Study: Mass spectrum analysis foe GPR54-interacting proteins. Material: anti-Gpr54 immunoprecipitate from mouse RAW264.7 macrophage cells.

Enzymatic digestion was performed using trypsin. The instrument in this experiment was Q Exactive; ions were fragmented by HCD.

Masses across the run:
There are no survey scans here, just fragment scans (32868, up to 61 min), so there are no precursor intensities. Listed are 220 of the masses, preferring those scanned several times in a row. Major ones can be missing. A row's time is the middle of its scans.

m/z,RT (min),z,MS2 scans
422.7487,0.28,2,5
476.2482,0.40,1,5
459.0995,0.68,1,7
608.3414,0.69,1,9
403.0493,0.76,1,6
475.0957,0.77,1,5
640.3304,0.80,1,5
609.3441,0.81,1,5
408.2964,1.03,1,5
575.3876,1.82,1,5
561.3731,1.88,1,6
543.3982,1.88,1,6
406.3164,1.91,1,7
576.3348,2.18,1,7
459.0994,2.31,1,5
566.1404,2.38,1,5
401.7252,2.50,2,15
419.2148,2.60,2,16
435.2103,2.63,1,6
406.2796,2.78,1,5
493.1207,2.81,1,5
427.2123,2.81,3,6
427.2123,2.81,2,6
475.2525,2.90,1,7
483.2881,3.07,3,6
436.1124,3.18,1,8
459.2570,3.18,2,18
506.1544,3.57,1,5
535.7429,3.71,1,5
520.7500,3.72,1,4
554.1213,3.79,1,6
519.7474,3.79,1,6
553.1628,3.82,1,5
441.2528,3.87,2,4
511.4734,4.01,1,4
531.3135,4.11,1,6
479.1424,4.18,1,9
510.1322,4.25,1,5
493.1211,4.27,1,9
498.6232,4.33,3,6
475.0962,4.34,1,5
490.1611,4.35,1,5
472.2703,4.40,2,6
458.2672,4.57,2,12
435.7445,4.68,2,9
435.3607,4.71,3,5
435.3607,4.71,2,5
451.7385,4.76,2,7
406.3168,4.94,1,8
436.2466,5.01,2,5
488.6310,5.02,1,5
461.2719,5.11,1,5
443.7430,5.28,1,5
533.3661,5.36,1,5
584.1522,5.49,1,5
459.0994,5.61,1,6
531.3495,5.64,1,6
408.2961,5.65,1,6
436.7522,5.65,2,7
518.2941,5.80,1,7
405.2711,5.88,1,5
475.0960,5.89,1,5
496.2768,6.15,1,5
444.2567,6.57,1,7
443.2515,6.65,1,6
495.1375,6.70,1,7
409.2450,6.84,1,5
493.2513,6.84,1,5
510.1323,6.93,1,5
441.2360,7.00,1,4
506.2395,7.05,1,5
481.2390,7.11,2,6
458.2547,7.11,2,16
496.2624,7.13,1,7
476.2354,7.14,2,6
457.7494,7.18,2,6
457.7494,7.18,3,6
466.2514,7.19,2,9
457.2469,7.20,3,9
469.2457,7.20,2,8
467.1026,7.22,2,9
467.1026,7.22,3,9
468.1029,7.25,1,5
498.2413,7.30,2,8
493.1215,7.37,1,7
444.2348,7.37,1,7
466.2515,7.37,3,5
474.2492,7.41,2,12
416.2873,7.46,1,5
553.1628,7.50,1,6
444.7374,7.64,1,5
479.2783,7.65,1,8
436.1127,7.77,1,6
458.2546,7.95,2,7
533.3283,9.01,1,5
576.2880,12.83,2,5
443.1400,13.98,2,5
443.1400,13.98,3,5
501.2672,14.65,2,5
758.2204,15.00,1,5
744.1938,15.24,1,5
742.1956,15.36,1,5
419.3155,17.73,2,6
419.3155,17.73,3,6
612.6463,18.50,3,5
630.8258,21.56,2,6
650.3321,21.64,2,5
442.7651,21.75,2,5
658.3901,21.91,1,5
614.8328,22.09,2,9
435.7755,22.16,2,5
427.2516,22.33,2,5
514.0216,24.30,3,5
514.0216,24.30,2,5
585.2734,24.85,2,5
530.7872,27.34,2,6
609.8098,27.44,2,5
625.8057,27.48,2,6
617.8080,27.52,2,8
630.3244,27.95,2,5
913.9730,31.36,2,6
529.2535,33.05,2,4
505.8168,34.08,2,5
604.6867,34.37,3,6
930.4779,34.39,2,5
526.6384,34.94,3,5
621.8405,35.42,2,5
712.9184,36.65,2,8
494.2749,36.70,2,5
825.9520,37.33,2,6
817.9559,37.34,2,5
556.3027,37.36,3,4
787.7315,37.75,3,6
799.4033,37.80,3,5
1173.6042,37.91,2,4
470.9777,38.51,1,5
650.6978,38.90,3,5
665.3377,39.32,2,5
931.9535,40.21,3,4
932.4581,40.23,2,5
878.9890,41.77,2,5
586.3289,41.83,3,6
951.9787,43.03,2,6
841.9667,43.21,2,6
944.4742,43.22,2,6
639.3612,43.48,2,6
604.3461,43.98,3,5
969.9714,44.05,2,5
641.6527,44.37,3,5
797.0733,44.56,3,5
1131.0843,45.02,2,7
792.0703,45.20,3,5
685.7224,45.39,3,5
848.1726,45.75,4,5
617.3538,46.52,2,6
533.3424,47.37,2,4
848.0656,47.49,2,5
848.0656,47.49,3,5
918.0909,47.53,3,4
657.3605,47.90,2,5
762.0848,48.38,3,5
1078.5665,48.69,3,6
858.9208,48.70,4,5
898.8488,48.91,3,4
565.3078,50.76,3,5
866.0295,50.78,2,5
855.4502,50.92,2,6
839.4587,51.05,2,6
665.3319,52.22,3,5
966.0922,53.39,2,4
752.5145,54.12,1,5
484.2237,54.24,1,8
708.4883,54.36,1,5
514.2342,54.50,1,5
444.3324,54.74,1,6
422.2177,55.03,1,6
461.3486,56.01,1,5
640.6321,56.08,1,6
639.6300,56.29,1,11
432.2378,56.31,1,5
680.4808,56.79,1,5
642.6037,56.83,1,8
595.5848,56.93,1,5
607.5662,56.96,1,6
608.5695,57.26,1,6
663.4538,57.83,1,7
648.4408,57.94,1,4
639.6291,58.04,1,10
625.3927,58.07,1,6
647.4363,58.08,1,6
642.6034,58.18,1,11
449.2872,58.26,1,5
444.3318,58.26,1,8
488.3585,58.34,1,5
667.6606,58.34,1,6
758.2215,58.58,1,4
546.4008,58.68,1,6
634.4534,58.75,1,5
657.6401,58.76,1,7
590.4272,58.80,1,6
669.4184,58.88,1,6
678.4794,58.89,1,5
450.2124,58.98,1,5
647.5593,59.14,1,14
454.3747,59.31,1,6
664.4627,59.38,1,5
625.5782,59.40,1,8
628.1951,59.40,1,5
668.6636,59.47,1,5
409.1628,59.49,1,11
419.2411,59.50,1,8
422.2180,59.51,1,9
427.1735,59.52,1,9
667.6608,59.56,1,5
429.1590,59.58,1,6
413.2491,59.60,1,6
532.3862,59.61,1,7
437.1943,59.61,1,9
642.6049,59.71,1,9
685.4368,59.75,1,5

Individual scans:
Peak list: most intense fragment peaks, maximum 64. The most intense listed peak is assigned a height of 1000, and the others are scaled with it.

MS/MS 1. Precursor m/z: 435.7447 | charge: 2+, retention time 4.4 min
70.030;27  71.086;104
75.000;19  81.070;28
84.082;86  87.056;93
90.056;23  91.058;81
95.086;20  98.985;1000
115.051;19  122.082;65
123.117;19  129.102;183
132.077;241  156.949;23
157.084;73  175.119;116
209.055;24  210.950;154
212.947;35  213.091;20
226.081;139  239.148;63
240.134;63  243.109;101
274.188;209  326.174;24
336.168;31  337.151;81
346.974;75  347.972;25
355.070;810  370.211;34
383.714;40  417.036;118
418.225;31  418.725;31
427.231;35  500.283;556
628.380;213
Best candidate: NQKPEVR (prob. 85%) / other (prob. 15%)
From: Large ribosomal subunit protein eL24 (Rpl24, Q8BP67)
Identified fragments: 175.119 is y1; 274.188 is y2; 500.283 is y4; 628.380 is y5; 243.109 is b2; 370.211 is y6-17^2; 226.081 is b2-17; 87.056 is a1; 427.231 is parent-17^2; 326.174 is internal-PEV; 84.082 is imm K-17

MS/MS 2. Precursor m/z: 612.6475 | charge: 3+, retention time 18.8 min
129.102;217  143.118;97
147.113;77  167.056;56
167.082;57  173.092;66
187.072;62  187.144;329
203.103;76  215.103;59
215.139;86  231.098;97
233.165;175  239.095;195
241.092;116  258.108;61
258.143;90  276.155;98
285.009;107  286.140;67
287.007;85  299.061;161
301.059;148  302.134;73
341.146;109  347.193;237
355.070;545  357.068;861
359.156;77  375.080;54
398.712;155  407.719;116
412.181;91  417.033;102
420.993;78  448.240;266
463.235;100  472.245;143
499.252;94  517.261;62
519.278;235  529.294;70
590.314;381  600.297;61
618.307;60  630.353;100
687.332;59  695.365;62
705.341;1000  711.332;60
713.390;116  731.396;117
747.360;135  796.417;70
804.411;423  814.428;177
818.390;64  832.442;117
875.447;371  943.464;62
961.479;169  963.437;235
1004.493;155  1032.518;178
Best candidate: TLKGETTTEAVDAATAEK (prob. 99%)
From: Immunoglobulin G-binding protein G (spg, P06654, Streptococcus sp.), a common contaminant
Identified fragments: 147.113 is y1; 276.155 is y2; 347.193 is y3; 448.240 is y4; 519.278 is y5; 590.314 is y6; 705.341 is y7; 804.411 is y8; 875.447 is y9; 1004.493 is y10; 215.139 is b2; 529.294 is b5; 731.396 is b7; 832.442 is b8; 961.479 is b9; 1032.518 is b10; 129.102 is y1-18; 258.143 is y2-18; 687.332 is y7-18; 713.390 is b7-18; 814.428 is b8-18; 407.719 is b8-18^2; 472.245 is b9-18^2; 187.144 is a2; 173.092 is internal-AT; 187.072 is internal-GE; 203.103 is internal-TT; 215.103 is internal-VD; 231.098 is internal-ET; 258.108 is internal-DAA; 286.140 is internal-AVD; 302.134 is internal-TEA; 359.156 is internal-DAAT

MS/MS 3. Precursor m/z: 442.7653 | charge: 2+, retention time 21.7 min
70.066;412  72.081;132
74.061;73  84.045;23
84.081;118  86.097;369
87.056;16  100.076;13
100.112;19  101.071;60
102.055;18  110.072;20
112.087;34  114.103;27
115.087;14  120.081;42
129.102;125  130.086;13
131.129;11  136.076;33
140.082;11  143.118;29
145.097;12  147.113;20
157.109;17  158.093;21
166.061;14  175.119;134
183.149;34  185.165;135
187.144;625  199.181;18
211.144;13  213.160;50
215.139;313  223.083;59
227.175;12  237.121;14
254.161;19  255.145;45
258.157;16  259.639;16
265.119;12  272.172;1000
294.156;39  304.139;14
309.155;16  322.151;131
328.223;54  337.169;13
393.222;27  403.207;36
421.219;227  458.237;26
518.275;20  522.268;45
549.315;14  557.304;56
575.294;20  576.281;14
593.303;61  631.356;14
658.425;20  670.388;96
Best candidate: TLLVADPR (prob. 90%)
From: Small ribosomal subunit protein uS9 (Rps16, P14131)
Identified fragments: 175.119 is y1; 272.172 is y2; 458.237 is y4; 557.304 is y5; 670.388 is y6; 215.139 is b2; 328.223 is b3; 157.109 is y1-18; 158.093 is y1-17; 254.161 is y2-18; 255.145 is y2-17; 74.061 is a1; 187.144 is a2; 185.165 is internal-LV-28; 199.181 is internal-LL-28; 213.160 is internal-LV; 227.175 is internal-LL; 70.066 is imm P; 72.081 is imm V; 86.097 is imm L/I; 112.087 is imm R-17

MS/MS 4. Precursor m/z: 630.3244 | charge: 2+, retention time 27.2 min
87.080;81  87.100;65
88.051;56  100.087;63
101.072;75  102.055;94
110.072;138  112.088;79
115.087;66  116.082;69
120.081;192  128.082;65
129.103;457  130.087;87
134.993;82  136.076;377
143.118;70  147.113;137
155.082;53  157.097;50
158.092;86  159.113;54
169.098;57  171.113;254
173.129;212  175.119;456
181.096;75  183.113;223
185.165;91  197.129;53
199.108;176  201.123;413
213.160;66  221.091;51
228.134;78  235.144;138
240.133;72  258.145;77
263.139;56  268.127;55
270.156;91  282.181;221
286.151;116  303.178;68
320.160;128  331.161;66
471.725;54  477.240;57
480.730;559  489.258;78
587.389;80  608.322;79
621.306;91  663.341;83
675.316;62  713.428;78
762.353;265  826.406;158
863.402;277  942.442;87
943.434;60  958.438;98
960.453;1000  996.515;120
Best candidate: LSVPTSE[Carbamidomethyl]WQR (prob. 90%)
Identified fragments: 175.119 is y1; 303.178 is y2; 489.258 is y3; 675.316 is y4; 762.353 is y5; 863.402 is y6; 960.453 is y7; 480.730 is y7^2; 201.123 is b2; 158.092 is y1-17; 286.151 is y2-17; 942.442 is y7-18; 943.434 is y7-17; 471.725 is y7-18^2; 183.113 is b2-18; 282.181 is b3-18; 173.129 is a2; 171.113 is internal-PT-28; 181.096 is internal-PT-18; 197.129 is internal-VP; 199.108 is internal-PT; 101.072 is imm Q; 112.088 is imm R-17

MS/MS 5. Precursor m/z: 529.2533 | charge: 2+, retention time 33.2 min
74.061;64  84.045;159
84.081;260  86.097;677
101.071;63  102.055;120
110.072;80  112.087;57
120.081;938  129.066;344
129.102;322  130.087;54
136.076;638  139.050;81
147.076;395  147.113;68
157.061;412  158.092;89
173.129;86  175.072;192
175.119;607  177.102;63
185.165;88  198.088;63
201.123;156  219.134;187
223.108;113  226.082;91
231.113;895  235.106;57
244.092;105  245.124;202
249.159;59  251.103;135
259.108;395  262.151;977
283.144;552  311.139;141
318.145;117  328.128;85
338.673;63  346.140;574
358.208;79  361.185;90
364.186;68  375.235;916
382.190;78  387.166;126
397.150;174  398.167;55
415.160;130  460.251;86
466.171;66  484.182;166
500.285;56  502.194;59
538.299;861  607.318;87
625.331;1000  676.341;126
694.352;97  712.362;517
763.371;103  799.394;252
Best candidate: [Gln->pyro-Glu]-QFSSSYLSR (prob. 99%)
From: Keratin, type I cytoskeletal 9 (KRT9, P35527, Homo sapiens) (or a close relative), a common contaminant
Identified fragments: 175.119 is y1; 262.151 is y2; 375.235 is y3; 538.299 is y4; 625.331 is y5; 712.362 is y6; 799.394 is y7; 259.108 is b2; 346.140 is b3; 158.092 is y1-17; 245.124 is y2-17; 358.208 is y3-17; 607.318 is y5-18; 694.352 is y6-18; 328.128 is b3-18; 415.160 is b4-18; 502.194 is b5-18; 84.045 is a1; 231.113 is a2; 318.145 is a3; 147.076 is internal-SS-28; 157.061 is internal-SS-18; 173.129 is internal-LS-28; 175.072 is internal-SS; 201.123 is internal-LS; 223.108 is internal-SY-28; 235.106 is internal-FS; 251.103 is internal-SY; 364.186 is internal-SYL; 86.097 is imm L/I; 101.071 is imm Q; 112.087 is imm R-17; 120.081 is imm F; 136.076 is imm Y

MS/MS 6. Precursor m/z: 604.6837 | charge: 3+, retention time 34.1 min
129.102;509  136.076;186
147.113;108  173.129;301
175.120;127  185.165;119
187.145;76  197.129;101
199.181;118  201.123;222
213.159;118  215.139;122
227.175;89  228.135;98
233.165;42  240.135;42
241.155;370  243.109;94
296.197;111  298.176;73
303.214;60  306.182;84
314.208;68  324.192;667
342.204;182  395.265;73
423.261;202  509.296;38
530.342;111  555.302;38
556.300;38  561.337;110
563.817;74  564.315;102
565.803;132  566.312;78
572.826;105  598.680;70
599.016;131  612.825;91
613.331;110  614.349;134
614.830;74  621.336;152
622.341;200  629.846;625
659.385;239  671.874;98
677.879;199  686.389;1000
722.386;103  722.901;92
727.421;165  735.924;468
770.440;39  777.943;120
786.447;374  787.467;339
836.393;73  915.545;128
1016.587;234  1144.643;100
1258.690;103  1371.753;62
Best candidate: [Formyl]-VLTVINQTQKENLRK (prob. 80%) / other (prob. 20%)
From: Large ribosomal subunit protein uL29 (Rpl35, Q6ZWV7), if the peptide is right
Identified fragments: 147.113 is y1; 303.214 is y2; 530.342 is y4; 659.385 is y5; 915.545 is y7; 1016.587 is y8; 1144.643 is y9; 572.826 is y9^2; 1258.690 is y10; 629.846 is y10^2; 686.389 is y11^2; 735.924 is y12^2; 786.447 is y13^2; 241.155 is b2; 342.204 is b3; 129.102 is y1-18; 563.817 is y9-18^2; 564.315 is y9-17^2; 621.336 is y10-17^2; 677.879 is y11-17^2; 324.192 is b3-18; 423.261 is b4-18; 213.159 is a2; 314.208 is a3; 598.680 is parent-18^3; 173.129 is internal-TV-28; 187.145 is internal-LT-28; 197.129 is internal-LT-18; 201.123 is internal-TV; 215.139 is internal-LT; 228.135 is internal-IN; 243.109 is internal-NQ; 599.016 is parent-18^3 iso1

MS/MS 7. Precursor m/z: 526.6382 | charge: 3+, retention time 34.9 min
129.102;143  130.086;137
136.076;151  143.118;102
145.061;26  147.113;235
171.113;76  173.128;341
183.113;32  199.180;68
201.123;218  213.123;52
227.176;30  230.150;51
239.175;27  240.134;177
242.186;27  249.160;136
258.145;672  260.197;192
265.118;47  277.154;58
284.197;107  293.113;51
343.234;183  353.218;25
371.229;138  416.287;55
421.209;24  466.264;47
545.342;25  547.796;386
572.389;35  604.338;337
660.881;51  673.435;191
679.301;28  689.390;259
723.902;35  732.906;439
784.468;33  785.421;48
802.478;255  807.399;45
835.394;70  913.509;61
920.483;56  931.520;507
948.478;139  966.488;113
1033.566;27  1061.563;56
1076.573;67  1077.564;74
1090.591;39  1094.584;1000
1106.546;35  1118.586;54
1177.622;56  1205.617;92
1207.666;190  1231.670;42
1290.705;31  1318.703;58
Best candidate: ISGLIYEETRGVLK (prob. 99%)
From: Histone H4 (H4c1, P62806)
Identified fragments: 147.113 is y1; 260.197 is y2; 416.287 is y4; 572.389 is y5; 673.435 is y6; 802.478 is y7; 931.520 is y8; 466.264 is y8^2; 1094.584 is y9; 547.796 is y9^2; 1207.666 is y10; 604.338 is y10^2; 660.881 is y11^2; 689.390 is y12^2; 732.906 is y13^2; 201.123 is b2; 258.145 is b3; 371.229 is b4; 1318.703 is b12; 129.102 is y1-18; 130.086 is y1-17; 242.186 is y2-18; 784.468 is y7-18; 913.509 is y8-18; 1076.573 is y9-18; 1077.564 is y9-17; 723.902 is y13-18^2; 183.113 is b2-18; 240.134 is b3-18; 353.218 is b4-18; 173.128 is a2; 230.150 is a3; 343.234 is a4; 1290.705 is a12; 143.118 is internal-GL-28; 145.061 is internal-SG; 171.113 is internal-GL; 199.180 is internal-LI-28; 227.176 is internal-LI; 249.160 is internal-IY-28; 265.118 is internal-YE-28; 277.154 is internal-IY; 284.197 is internal-GLI; 293.113 is internal-YE; 136.076 is imm Y

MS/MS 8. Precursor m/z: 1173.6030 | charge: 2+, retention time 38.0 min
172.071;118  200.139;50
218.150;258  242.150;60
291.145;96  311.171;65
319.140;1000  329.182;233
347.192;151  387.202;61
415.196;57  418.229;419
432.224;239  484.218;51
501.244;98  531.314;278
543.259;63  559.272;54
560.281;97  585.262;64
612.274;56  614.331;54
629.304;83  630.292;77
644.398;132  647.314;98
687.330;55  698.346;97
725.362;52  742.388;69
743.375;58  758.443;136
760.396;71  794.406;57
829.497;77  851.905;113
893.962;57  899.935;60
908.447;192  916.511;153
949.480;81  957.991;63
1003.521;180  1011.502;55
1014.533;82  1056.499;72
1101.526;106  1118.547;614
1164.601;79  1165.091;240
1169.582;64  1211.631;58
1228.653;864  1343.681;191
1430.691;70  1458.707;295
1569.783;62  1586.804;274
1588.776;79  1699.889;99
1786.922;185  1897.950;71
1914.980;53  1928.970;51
Best candidate: NGFIQSLKDDPSQSANLLAEAK (prob. 99%)
From: Immunoglobulin G-binding protein A (spa, P38507, Staphylococcus aureus), a common contaminant
Identified fragments: 218.150 is y2; 347.192 is y3; 418.229 is y4; 531.314 is y5; 644.398 is y6; 758.443 is y7; 916.511 is y9; 1228.653 is y12; 1343.681 is y13; 1458.707 is y14; 1586.804 is y15; 1699.889 is y16; 1786.922 is y17; 893.962 is y17^2; 1914.980 is y18; 957.991 is y18^2; 1014.533 is y19^2; 172.071 is b2; 319.140 is b3; 432.224 is b4; 560.281 is b5; 647.314 is b6; 760.396 is b7; 1003.521 is b9; 1118.547 is b10; 1430.691 is b13; 851.905 is b16^2; 908.447 is b17^2; 1928.970 is b18; 200.139 is y2-18; 329.182 is y3-18; 1211.631 is y12-17; 1569.783 is y15-17; 1897.950 is y18-17; 949.480 is y18-17^2; 415.196 is b4-17; 543.259 is b5-17; 629.304 is b6-18; 630.292 is b6-17; 742.388 is b7-18; 743.375 is b7-17; 1101.526 is b10-17; 899.935 is b17-17^2; 291.145 is a3; 1164.601 is parent-18^2; 1165.091 is parent-17^2; 242.150 is internal-IQ; 585.262 is internal-PSQSAN

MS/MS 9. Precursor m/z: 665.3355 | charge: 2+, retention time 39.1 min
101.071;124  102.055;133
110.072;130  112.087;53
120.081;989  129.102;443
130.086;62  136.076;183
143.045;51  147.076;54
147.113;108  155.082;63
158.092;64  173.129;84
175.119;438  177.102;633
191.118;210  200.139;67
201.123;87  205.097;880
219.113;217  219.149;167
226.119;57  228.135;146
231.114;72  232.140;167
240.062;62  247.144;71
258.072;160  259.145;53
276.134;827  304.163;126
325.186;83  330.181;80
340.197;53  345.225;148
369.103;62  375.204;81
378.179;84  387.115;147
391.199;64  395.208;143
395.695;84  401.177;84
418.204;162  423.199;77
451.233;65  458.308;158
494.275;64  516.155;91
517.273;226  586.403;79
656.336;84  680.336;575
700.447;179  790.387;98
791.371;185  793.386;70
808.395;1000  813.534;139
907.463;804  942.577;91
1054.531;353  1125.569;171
Best candidate: GFAFVQYVNER (prob. 99%)
From: Heterogeneous nuclear ribonucleoproteins C1/C2 (Hnrnpc, Q9Z204)
Identified fragments: 175.119 is y1; 304.163 is y2; 418.204 is y3; 517.273 is y4; 680.336 is y5; 808.395 is y6; 907.463 is y7; 1054.531 is y8; 1125.569 is y9; 205.097 is b2; 276.134 is b3; 423.199 is b4; 158.092 is y1-17; 401.177 is y3-17; 790.387 is y6-18; 791.371 is y6-17; 395.695 is y6-18^2; 177.102 is a2; 395.208 is a4; 191.118 is internal-FA-28; 200.139 is internal-VQ-28; 219.113 is internal-FA; 219.149 is internal-FV-28; 228.135 is internal-VQ; 247.144 is internal-FV; 375.204 is internal-FVQ; 391.199 is internal-VQY; 101.071 is imm Q; 102.055 is imm E; 112.087 is imm R-17; 120.081 is imm F; 136.076 is imm Y

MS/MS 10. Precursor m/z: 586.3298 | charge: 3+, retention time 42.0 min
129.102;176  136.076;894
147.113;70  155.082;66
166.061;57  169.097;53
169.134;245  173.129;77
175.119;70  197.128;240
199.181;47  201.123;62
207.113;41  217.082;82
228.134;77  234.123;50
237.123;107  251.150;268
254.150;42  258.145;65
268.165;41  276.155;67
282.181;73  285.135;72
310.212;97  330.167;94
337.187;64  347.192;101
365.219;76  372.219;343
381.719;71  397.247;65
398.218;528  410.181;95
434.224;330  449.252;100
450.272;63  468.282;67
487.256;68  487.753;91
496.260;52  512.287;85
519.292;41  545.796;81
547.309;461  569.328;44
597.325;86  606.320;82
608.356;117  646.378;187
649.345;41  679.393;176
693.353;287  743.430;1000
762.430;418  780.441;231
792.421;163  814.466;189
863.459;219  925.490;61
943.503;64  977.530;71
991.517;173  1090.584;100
Best candidate: IHFPLATYAPVISAEK (prob. 99%)
From: Tubulin alpha-1C chain (Tuba1c, P68373) (or a close relative)
Identified fragments: 147.113 is y1; 276.155 is y2; 347.192 is y3; 434.224 is y4; 547.309 is y5; 646.378 is y6; 743.430 is y7; 372.219 is y7^2; 814.466 is y8; 977.530 is y9; 251.150 is b2; 398.218 is b3; 608.356 is b5; 679.393 is b6; 780.441 is b7; 943.503 is b8; 129.102 is y1-18; 258.145 is y2-18; 330.167 is y3-17; 762.430 is b7-18; 381.719 is b7-18^2; 925.490 is b8-18; 169.097 is internal-AP; 169.134 is internal-PV-28; 173.129 is internal-IS-28; 197.128 is internal-PV; 201.123 is internal-IS; 268.165 is internal-APV; 282.181 is internal-PLA; 285.135 is internal-HF; 310.212 is internal-PVI; 397.247 is internal-PVIS; 468.282 is internal-PVISA; 597.325 is internal-PVISAE; 136.076 is imm Y

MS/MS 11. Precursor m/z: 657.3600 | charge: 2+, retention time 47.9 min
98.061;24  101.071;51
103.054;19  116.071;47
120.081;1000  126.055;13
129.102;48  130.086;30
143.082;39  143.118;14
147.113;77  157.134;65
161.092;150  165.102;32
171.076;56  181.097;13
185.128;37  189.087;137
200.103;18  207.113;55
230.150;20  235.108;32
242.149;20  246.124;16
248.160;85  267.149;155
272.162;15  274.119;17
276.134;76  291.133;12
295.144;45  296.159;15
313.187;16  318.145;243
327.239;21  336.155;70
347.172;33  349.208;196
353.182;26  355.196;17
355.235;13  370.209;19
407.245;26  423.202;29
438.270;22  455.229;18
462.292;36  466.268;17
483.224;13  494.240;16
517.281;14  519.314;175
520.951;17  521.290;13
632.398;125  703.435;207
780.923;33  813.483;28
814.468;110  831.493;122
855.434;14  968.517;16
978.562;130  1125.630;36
Best candidate: TSFFQALGITTK (prob. 99%)
From: Large ribosomal subunit protein uL10 (Rplp0, P14869)
Identified fragments: 147.113 is y1; 248.160 is y2; 349.208 is y3; 462.292 is y4; 519.314 is y5; 632.398 is y6; 703.435 is y7; 831.493 is y8; 978.562 is y9; 1125.630 is y10; 189.087 is b2; 336.155 is b3; 483.224 is b4; 129.102 is y1-18; 130.086 is y1-17; 230.150 is y2-18; 813.483 is y8-18; 814.468 is y8-17; 407.245 is y8-18^2; 171.076 is b2-18; 318.145 is b3-18; 161.092 is a2; 455.229 is a4; 157.134 is internal-AL-28; 185.128 is internal-AL; 200.103 is internal-QA; 207.113 is internal-SF-28; 235.108 is internal-SF; 242.149 is internal-ALG; 267.149 is internal-FF-28; 272.162 is internal-GIT; 276.134 is internal-FQ; 295.144 is internal-FF; 313.187 is internal-QAL; 347.172 is internal-FQA; 355.235 is internal-ALGI; 370.209 is internal-QALG; 423.202 is internal-FFQ; 494.240 is internal-FFQA; 101.071 is imm Q; 120.081 is imm F

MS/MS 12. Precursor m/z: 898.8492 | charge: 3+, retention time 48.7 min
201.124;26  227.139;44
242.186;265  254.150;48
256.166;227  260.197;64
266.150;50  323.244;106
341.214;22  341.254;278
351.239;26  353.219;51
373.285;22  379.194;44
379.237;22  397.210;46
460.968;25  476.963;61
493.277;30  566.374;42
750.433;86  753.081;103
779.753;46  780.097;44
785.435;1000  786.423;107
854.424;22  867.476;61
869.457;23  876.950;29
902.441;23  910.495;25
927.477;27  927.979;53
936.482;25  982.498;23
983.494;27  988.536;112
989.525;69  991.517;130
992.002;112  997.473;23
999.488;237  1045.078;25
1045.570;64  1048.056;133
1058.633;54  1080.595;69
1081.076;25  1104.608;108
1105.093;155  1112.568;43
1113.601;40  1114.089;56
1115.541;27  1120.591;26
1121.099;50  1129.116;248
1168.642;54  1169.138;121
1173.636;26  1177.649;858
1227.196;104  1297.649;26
Best candidate: LKVPPAINQFTQALDRQTATQLLK (prob. 90%)
From: Large ribosomal subunit protein eL8 (Rpl7a, P12970)
Identified fragments: 260.197 is y2; 373.285 is y3; 1058.633 is y9; 867.476 is y15^2; 988.536 is y17^2; 1045.078 is y18^2; 1080.595 is y19^2; 1129.116 is y20^2; 1177.649 is y21^2; 1227.196 is y22^2; 242.186 is b2; 341.254 is b3; 785.435 is y14-17^2; 1120.591 is y20-17^2; 1168.642 is y21-18^2; 1169.138 is y21-17^2; 323.244 is b3-18; 351.239 is b7-18^2; 266.150 is internal-PPA; 379.237 is internal-PPAI; 493.277 is internal-PPAIN; 1121.099 is y20-17^2 iso1

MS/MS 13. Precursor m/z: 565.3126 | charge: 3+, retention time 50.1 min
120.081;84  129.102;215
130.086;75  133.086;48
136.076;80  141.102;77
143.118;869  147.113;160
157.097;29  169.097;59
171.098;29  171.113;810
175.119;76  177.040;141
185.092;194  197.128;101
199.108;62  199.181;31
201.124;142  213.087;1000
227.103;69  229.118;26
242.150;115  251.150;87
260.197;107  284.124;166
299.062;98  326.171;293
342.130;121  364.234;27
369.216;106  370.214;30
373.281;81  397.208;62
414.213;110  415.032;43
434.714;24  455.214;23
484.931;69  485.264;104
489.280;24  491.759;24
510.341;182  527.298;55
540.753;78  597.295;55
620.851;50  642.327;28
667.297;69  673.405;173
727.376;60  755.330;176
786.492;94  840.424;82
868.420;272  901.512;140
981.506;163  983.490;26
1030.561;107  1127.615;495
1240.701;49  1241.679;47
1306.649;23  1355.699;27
Best candidate: GLAPDLPEDLYHLIK (prob. 99%)
From: Small ribosomal subunit protein uS15 (Rps13, P62301)
Identified fragments: 147.113 is y1; 260.197 is y2; 373.281 is y3; 510.341 is y4; 673.405 is y5; 786.492 is y6; 901.512 is y7; 1030.561 is y8; 1127.615 is y9; 1240.701 is y10; 620.851 is y10^2; 484.931 is y12^3; 171.113 is b2; 242.150 is b3; 129.102 is y1-18; 130.086 is y1-17; 143.118 is a2; 141.102 is internal-AP-28; 169.097 is internal-AP; 185.092 is internal-PD-28; 199.108 is internal-PE-28; 201.124 is internal-DL-28; 213.087 is internal-PD; 227.103 is internal-PE; 229.118 is internal-DL; 251.150 is internal-HL; 284.124 is internal-APD; 326.171 is internal-PDL; 342.130 is internal-PED; 364.234 is internal-HLI; 397.208 is internal-LAPD; 414.213 is internal-LYH; 455.214 is internal-DLPE; 527.298 is internal-LYHL; 667.297 is internal-PDLPED; 136.076 is imm Y; 485.264 is y12^3 iso1

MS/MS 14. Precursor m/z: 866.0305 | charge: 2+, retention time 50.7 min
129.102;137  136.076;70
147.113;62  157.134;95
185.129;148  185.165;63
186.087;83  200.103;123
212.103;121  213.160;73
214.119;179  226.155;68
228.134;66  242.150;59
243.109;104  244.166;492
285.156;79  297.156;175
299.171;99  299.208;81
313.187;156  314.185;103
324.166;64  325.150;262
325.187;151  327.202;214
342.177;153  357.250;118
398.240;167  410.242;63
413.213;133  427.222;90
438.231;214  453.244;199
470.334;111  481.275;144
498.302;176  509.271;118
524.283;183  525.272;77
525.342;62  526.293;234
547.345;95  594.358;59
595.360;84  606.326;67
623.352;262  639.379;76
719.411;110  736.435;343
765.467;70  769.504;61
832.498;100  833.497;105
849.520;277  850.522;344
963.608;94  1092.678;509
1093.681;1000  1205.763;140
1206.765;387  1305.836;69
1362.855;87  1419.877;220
Best candidate: IAQGGVLPNIQAVLLPK (prob. 99%)
From: Histone H2A type 2-A (Hist2h2aa1, Q6GSS7) (or a close relative)
Identified fragments: 147.113 is y1; 244.166 is y2; 357.250 is y3; 470.334 is y4; 1092.678 is y10; 1205.763 is y11; 185.129 is b2; 313.187 is b3; 526.293 is b6; 639.379 is b7; 736.435 is b8; 129.102 is y1-18; 226.155 is y2-18; 509.271 is b6-17; 719.411 is b8-17; 157.134 is a2; 498.302 is a6; 214.119 is internal-GGV; 243.109 is internal-QGG; 299.171 is internal-QAV; 325.187 is internal-LPN; 327.202 is internal-GGVL; 342.177 is internal-QGGV; 453.244 is internal-PNIQ; 524.283 is internal-PNIQA; 623.352 is internal-PNIQAV

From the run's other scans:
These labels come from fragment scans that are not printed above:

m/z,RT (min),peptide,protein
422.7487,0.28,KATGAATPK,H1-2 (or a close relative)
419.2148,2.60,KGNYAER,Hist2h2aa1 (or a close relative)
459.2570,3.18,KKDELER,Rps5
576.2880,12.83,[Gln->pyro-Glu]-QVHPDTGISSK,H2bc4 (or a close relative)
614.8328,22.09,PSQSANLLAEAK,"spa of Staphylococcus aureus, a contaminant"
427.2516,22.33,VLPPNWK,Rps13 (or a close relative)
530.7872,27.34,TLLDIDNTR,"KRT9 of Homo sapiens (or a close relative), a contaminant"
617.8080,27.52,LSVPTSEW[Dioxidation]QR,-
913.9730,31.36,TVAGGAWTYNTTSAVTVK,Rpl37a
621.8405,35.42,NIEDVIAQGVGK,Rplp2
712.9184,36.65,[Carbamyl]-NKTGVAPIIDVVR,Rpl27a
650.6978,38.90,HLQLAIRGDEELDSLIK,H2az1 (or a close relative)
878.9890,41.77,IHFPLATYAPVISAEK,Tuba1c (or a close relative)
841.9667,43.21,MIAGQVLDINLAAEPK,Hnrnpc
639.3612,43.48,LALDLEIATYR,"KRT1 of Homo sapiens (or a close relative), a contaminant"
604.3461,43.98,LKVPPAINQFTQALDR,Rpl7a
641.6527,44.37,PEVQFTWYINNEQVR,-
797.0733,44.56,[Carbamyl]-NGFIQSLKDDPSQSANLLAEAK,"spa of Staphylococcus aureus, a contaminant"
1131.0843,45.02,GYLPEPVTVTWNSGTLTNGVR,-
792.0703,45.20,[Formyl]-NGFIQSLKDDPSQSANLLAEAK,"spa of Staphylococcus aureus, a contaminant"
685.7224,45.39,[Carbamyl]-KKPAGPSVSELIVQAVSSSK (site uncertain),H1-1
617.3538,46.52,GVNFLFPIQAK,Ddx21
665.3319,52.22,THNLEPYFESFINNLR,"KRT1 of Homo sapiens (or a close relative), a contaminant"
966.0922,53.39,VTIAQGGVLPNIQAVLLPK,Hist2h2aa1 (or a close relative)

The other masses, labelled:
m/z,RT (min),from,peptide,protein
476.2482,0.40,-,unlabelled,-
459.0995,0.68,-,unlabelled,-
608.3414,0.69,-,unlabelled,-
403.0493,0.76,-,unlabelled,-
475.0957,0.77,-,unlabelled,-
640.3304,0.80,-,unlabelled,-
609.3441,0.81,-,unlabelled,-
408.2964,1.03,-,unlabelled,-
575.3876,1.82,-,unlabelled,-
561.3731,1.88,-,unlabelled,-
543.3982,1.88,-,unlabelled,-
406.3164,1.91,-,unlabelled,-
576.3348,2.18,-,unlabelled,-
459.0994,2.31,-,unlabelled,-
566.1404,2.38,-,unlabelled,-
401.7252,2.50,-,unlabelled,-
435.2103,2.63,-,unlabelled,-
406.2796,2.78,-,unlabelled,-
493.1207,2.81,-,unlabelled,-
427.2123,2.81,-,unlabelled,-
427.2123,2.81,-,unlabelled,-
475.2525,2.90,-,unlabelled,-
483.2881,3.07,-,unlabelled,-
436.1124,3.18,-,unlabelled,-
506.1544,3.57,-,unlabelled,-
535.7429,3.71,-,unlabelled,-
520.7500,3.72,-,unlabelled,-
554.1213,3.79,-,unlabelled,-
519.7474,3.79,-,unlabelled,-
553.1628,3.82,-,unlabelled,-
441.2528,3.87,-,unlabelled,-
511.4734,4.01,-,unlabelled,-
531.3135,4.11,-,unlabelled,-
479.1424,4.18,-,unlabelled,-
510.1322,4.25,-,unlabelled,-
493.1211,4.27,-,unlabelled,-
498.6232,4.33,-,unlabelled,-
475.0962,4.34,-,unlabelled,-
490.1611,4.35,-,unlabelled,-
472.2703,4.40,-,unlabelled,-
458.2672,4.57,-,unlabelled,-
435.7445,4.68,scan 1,NQKPEVR,Rpl24
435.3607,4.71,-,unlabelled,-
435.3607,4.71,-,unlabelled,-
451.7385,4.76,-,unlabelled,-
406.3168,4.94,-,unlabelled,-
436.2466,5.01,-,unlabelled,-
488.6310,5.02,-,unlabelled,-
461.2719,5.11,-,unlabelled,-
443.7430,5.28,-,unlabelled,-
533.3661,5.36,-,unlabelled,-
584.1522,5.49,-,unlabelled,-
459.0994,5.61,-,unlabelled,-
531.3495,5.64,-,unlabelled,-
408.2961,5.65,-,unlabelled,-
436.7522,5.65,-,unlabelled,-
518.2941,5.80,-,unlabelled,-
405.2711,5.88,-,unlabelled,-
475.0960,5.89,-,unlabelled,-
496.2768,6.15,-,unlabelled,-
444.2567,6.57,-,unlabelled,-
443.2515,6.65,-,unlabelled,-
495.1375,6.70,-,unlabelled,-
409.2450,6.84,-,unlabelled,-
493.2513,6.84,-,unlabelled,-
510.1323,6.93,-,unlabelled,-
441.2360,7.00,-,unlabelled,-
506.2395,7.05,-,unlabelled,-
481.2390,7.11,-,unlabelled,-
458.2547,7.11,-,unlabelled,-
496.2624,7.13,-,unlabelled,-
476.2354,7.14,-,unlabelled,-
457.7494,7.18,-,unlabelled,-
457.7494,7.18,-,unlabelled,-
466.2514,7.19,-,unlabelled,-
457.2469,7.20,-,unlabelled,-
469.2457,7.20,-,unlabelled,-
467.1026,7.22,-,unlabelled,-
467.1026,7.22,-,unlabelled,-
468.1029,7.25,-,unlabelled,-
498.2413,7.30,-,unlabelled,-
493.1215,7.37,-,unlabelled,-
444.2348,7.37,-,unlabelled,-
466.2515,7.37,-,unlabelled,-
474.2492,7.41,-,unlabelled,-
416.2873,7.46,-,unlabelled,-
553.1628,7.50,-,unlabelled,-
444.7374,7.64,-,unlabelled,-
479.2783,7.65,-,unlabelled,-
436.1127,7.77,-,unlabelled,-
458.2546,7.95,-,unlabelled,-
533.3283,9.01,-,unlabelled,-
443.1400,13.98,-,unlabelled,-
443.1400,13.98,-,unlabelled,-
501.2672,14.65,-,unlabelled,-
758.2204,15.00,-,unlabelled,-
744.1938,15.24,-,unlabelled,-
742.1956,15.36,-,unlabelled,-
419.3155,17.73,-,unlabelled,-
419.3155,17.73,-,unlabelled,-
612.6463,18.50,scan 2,TLKGETTTEAVDAATAEK,"spg of Streptococcus sp., a contaminant"
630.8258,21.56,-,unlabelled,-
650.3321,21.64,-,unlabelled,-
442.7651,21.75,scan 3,TLLVADPR,Rps16
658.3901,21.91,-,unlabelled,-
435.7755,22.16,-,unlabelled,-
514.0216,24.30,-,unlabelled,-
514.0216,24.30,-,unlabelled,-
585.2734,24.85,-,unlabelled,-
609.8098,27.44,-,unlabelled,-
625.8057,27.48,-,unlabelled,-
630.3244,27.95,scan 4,LSVPTSE[Carbamidomethyl]WQR,-
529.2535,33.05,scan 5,[Gln->pyro-Glu]-QFSSSYLSR,"KRT9 of Homo sapiens (or a close relative), a contaminant"
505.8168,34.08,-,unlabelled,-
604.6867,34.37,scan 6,[Formyl]-VLTVINQTQKENLRK (uncertain),"Rpl35, if the peptide is right"
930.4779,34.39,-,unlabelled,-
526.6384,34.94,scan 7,ISGLIYEETRGVLK,H4c1
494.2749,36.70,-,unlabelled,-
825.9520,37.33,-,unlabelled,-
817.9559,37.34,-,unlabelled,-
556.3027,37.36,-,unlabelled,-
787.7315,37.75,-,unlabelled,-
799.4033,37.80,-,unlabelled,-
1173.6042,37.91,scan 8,NGFIQSLKDDPSQSANLLAEAK,"spa of Staphylococcus aureus, a contaminant"
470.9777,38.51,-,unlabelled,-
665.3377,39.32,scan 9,GFAFVQYVNER,Hnrnpc
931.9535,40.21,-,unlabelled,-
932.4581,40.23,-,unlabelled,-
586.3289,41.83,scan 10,IHFPLATYAPVISAEK,Tuba1c (or a close relative)
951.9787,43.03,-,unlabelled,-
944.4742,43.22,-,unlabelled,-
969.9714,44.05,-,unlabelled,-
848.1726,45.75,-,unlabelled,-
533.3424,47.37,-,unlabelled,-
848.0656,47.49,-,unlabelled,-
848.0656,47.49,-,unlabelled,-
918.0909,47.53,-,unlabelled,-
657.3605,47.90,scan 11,TSFFQALGITTK,Rplp0
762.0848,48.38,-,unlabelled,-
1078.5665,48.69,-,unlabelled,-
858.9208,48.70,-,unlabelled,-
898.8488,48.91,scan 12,LKVPPAINQFTQALDRQTATQLLK,Rpl7a
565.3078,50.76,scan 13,GLAPDLPEDLYHLIK,Rps13
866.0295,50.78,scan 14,IAQGGVLPNIQAVLLPK,Hist2h2aa1 (or a close relative)
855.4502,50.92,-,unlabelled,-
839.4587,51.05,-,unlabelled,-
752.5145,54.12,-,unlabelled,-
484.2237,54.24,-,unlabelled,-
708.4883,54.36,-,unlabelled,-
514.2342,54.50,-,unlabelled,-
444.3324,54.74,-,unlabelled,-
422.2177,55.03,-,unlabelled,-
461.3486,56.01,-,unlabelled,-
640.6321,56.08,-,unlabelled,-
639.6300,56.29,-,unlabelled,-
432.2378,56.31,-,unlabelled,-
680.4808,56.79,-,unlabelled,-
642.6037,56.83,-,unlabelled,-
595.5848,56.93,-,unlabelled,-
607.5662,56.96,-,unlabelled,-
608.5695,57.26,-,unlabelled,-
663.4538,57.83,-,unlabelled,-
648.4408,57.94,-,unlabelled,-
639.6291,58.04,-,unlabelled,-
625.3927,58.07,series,"probably an ethoxylated polymer, in a series with steps of C2H4O",-
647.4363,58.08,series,"probably an ethoxylated polymer, in a series with steps of C2H4O",-
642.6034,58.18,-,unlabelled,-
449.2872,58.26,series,"probably an ethoxylated polymer, in a series with steps of C2H4O",-
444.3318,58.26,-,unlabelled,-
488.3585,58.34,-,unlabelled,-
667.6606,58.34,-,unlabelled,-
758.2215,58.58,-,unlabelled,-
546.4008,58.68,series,"probably an ethoxylated polymer, in a series with steps of C2H4O",-
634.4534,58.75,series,"probably an ethoxylated polymer, in a series with steps of C2H4O",-
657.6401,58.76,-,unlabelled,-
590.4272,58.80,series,"probably an ethoxylated polymer, in a series with steps of C2H4O",-
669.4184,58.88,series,"probably an ethoxylated polymer, in a series with steps of C2H4O",-
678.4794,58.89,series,"probably an ethoxylated polymer, in a series with steps of C2H4O",-
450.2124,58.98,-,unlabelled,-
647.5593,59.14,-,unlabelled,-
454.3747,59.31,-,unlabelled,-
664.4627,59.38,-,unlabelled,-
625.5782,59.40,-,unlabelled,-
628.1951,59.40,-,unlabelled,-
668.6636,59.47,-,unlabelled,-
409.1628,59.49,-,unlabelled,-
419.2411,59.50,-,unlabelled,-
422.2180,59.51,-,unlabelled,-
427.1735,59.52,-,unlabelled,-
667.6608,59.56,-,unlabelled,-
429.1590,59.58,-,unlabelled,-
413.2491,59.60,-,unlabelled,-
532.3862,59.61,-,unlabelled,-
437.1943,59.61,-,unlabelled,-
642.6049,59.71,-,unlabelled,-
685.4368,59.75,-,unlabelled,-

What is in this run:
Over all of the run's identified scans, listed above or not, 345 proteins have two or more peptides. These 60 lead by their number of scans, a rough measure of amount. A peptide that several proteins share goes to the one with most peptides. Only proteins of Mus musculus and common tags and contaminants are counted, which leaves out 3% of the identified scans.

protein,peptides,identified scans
"Keratin, type II cytoskeletal 1 (KRT1, P04264, Homo sapiens), a common contaminant",43,187
"Immunoglobulin G-binding protein A (spa, P38507, Staphylococcus aureus), a common contaminant",22,147
"Large ribosomal subunit protein uL4 (Rpl4, Q9D8E6)",38,132
"Keratin, type II cytoskeletal 6A (KRT6A, P02538, Homo sapiens), a common contaminant",36,111
"Histone H4 (H4c1, P62806)",19,102
"Immunoglobulin G-binding protein G (spg, P06654, Streptococcus sp.), a common contaminant",12,100
"Keratin, type I cytoskeletal 9 (KRT9, P35527, Homo sapiens), a common contaminant",26,99
"Keratin, type I cytoskeletal 14 (KRT14, P02533, Homo sapiens), a common contaminant",27,86
"Nucleolar RNA helicase 2 (Ddx21, Q9JIK5)",36,85
"Large ribosomal subunit protein eL8 (Rpl7a, P12970)",24,85
"Small ribosomal subunit protein eS8 (Rps8, P62242)",21,72
"Small ribosomal subunit protein eS1 (Rps3a, P97351)",24,71
"Histone H2A type 2-A (Hist2h2aa1, Q6GSS7) (or a close relative)",16,71
"Small ribosomal subunit protein eS6 (Rps6, P62754)",21,65
"Large ribosomal subunit protein eL6 (Rpl6, P47911)",18,62
"Large ribosomal subunit protein uL30 (Rpl7, P14148)",24,60
"Histone H2B type 1-C/E/G (H2bc4, Q6ZWY9) (or a close relative)",14,59
"Heterogeneous nuclear ribonucleoprotein U (Hnrnpu, Q8VEK3)",24,58
"Small ribosomal subunit protein eS4 (Rps4x, P62702)",19,57
"Large ribosomal subunit protein eL20 (Rpl18a, P62717)",18,57
"Small ribosomal subunit protein uS15 (Rps13, P62301)",17,54
"Large ribosomal subunit protein eL18 (Rpl18, P35980)",14,53
"Keratin, type I cytoskeletal 16 (KRT16, P08779, Homo sapiens), a common contaminant",14,49
"Large ribosomal subunit protein uL3 (Rpl3, P27659)",23,48
"Large ribosomal subunit protein eL13 (Rpl13, P47963)",17,45
"Large ribosomal subunit protein uL2 (Rpl8, P62918)",16,45
"Tubulin alpha-1C chain (Tuba1c, P68373) (or a close relative)",13,45
"Histone H3.1 (H3c1, P68433)",11,45
"Small ribosomal subunit protein uS4 (Rps9, Q6ZWN5)",22,44
"Large ribosomal subunit protein uL13 (Rpl13a, P19253)",15,44
"Histone H1.2 (H1-2, P15864)",12,44
"Tubulin beta-5 chain (Tubb5, P99024)",18,42
"Small ribosomal subunit protein uS5 (Rps2, P25444)",10,42
"Large ribosomal subunit protein uL22 (Rpl17, Q9CPR4)",14,41
"Large ribosomal subunit protein uL16 (Rpl10, Q6ZWV3)",13,39
"Histone H2A type 1-B (H2ac4, C0HKE1) (or a close relative)",3,39
"Actin, cytoplasmic 2 (Actg1, P63260)",18,37
"Large ribosomal subunit protein uL15 (Rpl27a, P14115)",9,37
"Large ribosomal subunit protein eL24 (Rpl24, Q8BP67)",8,37
"Large ribosomal subunit protein eL27 (Rpl27, P61358)",12,36
"Small ribosomal subunit protein uS9 (Rps16, P14131)",11,36
"Probable ATP-dependent RNA helicase DDX5 (Ddx5, Q61656)",19,35
"Small ribosomal subunit protein eS7 (Rps7, P62082)",16,35
"Histone H1.1 (H1-1, P43275)",8,35
"Small ribosomal subunit protein uS13 (Rps18, P62270)",15,34
"Small ribosomal subunit protein uS17 (Rps11, P62281)",13,34
"Large ribosomal subunit protein eL15 (Rpl15, Q9CZM2)",12,34
"Heterogeneous nuclear ribonucleoproteins C1/C2 (Hnrnpc, Q9Z204)",10,34
"Large ribosomal subunit protein uL18 (Rpl5, P47962)",16,33
"Large ribosomal subunit protein eL22 (Rpl22, P67984)",11,33
"Small ribosomal subunit protein eS19 (Rps19, Q9CZX8)",9,33
"rRNA 2'-O-methyltransferase fibrillarin (Fbl, P35550)",13,31
"Large ribosomal subunit protein uL23 (Rpl23a, P62751)",12,31
"Large ribosomal subunit protein eL19 (Rpl19, P84099)",11,30
"Large ribosomal subunit protein uL29 (Rpl35, Q6ZWV7)",6,30
"Nucleolin (Ncl, P09405)",20,29
"Keratin, type I cytoskeletal 10 (KRT10, P13645, Homo sapiens), a common contaminant",12,29
"Large ribosomal subunit protein uL6 (Rpl9, P51410)",11,29
"Histone H1.5 (H1-5, P43276)",9,29
"Large ribosomal subunit protein uL10 (Rplp0, P14869)",14,28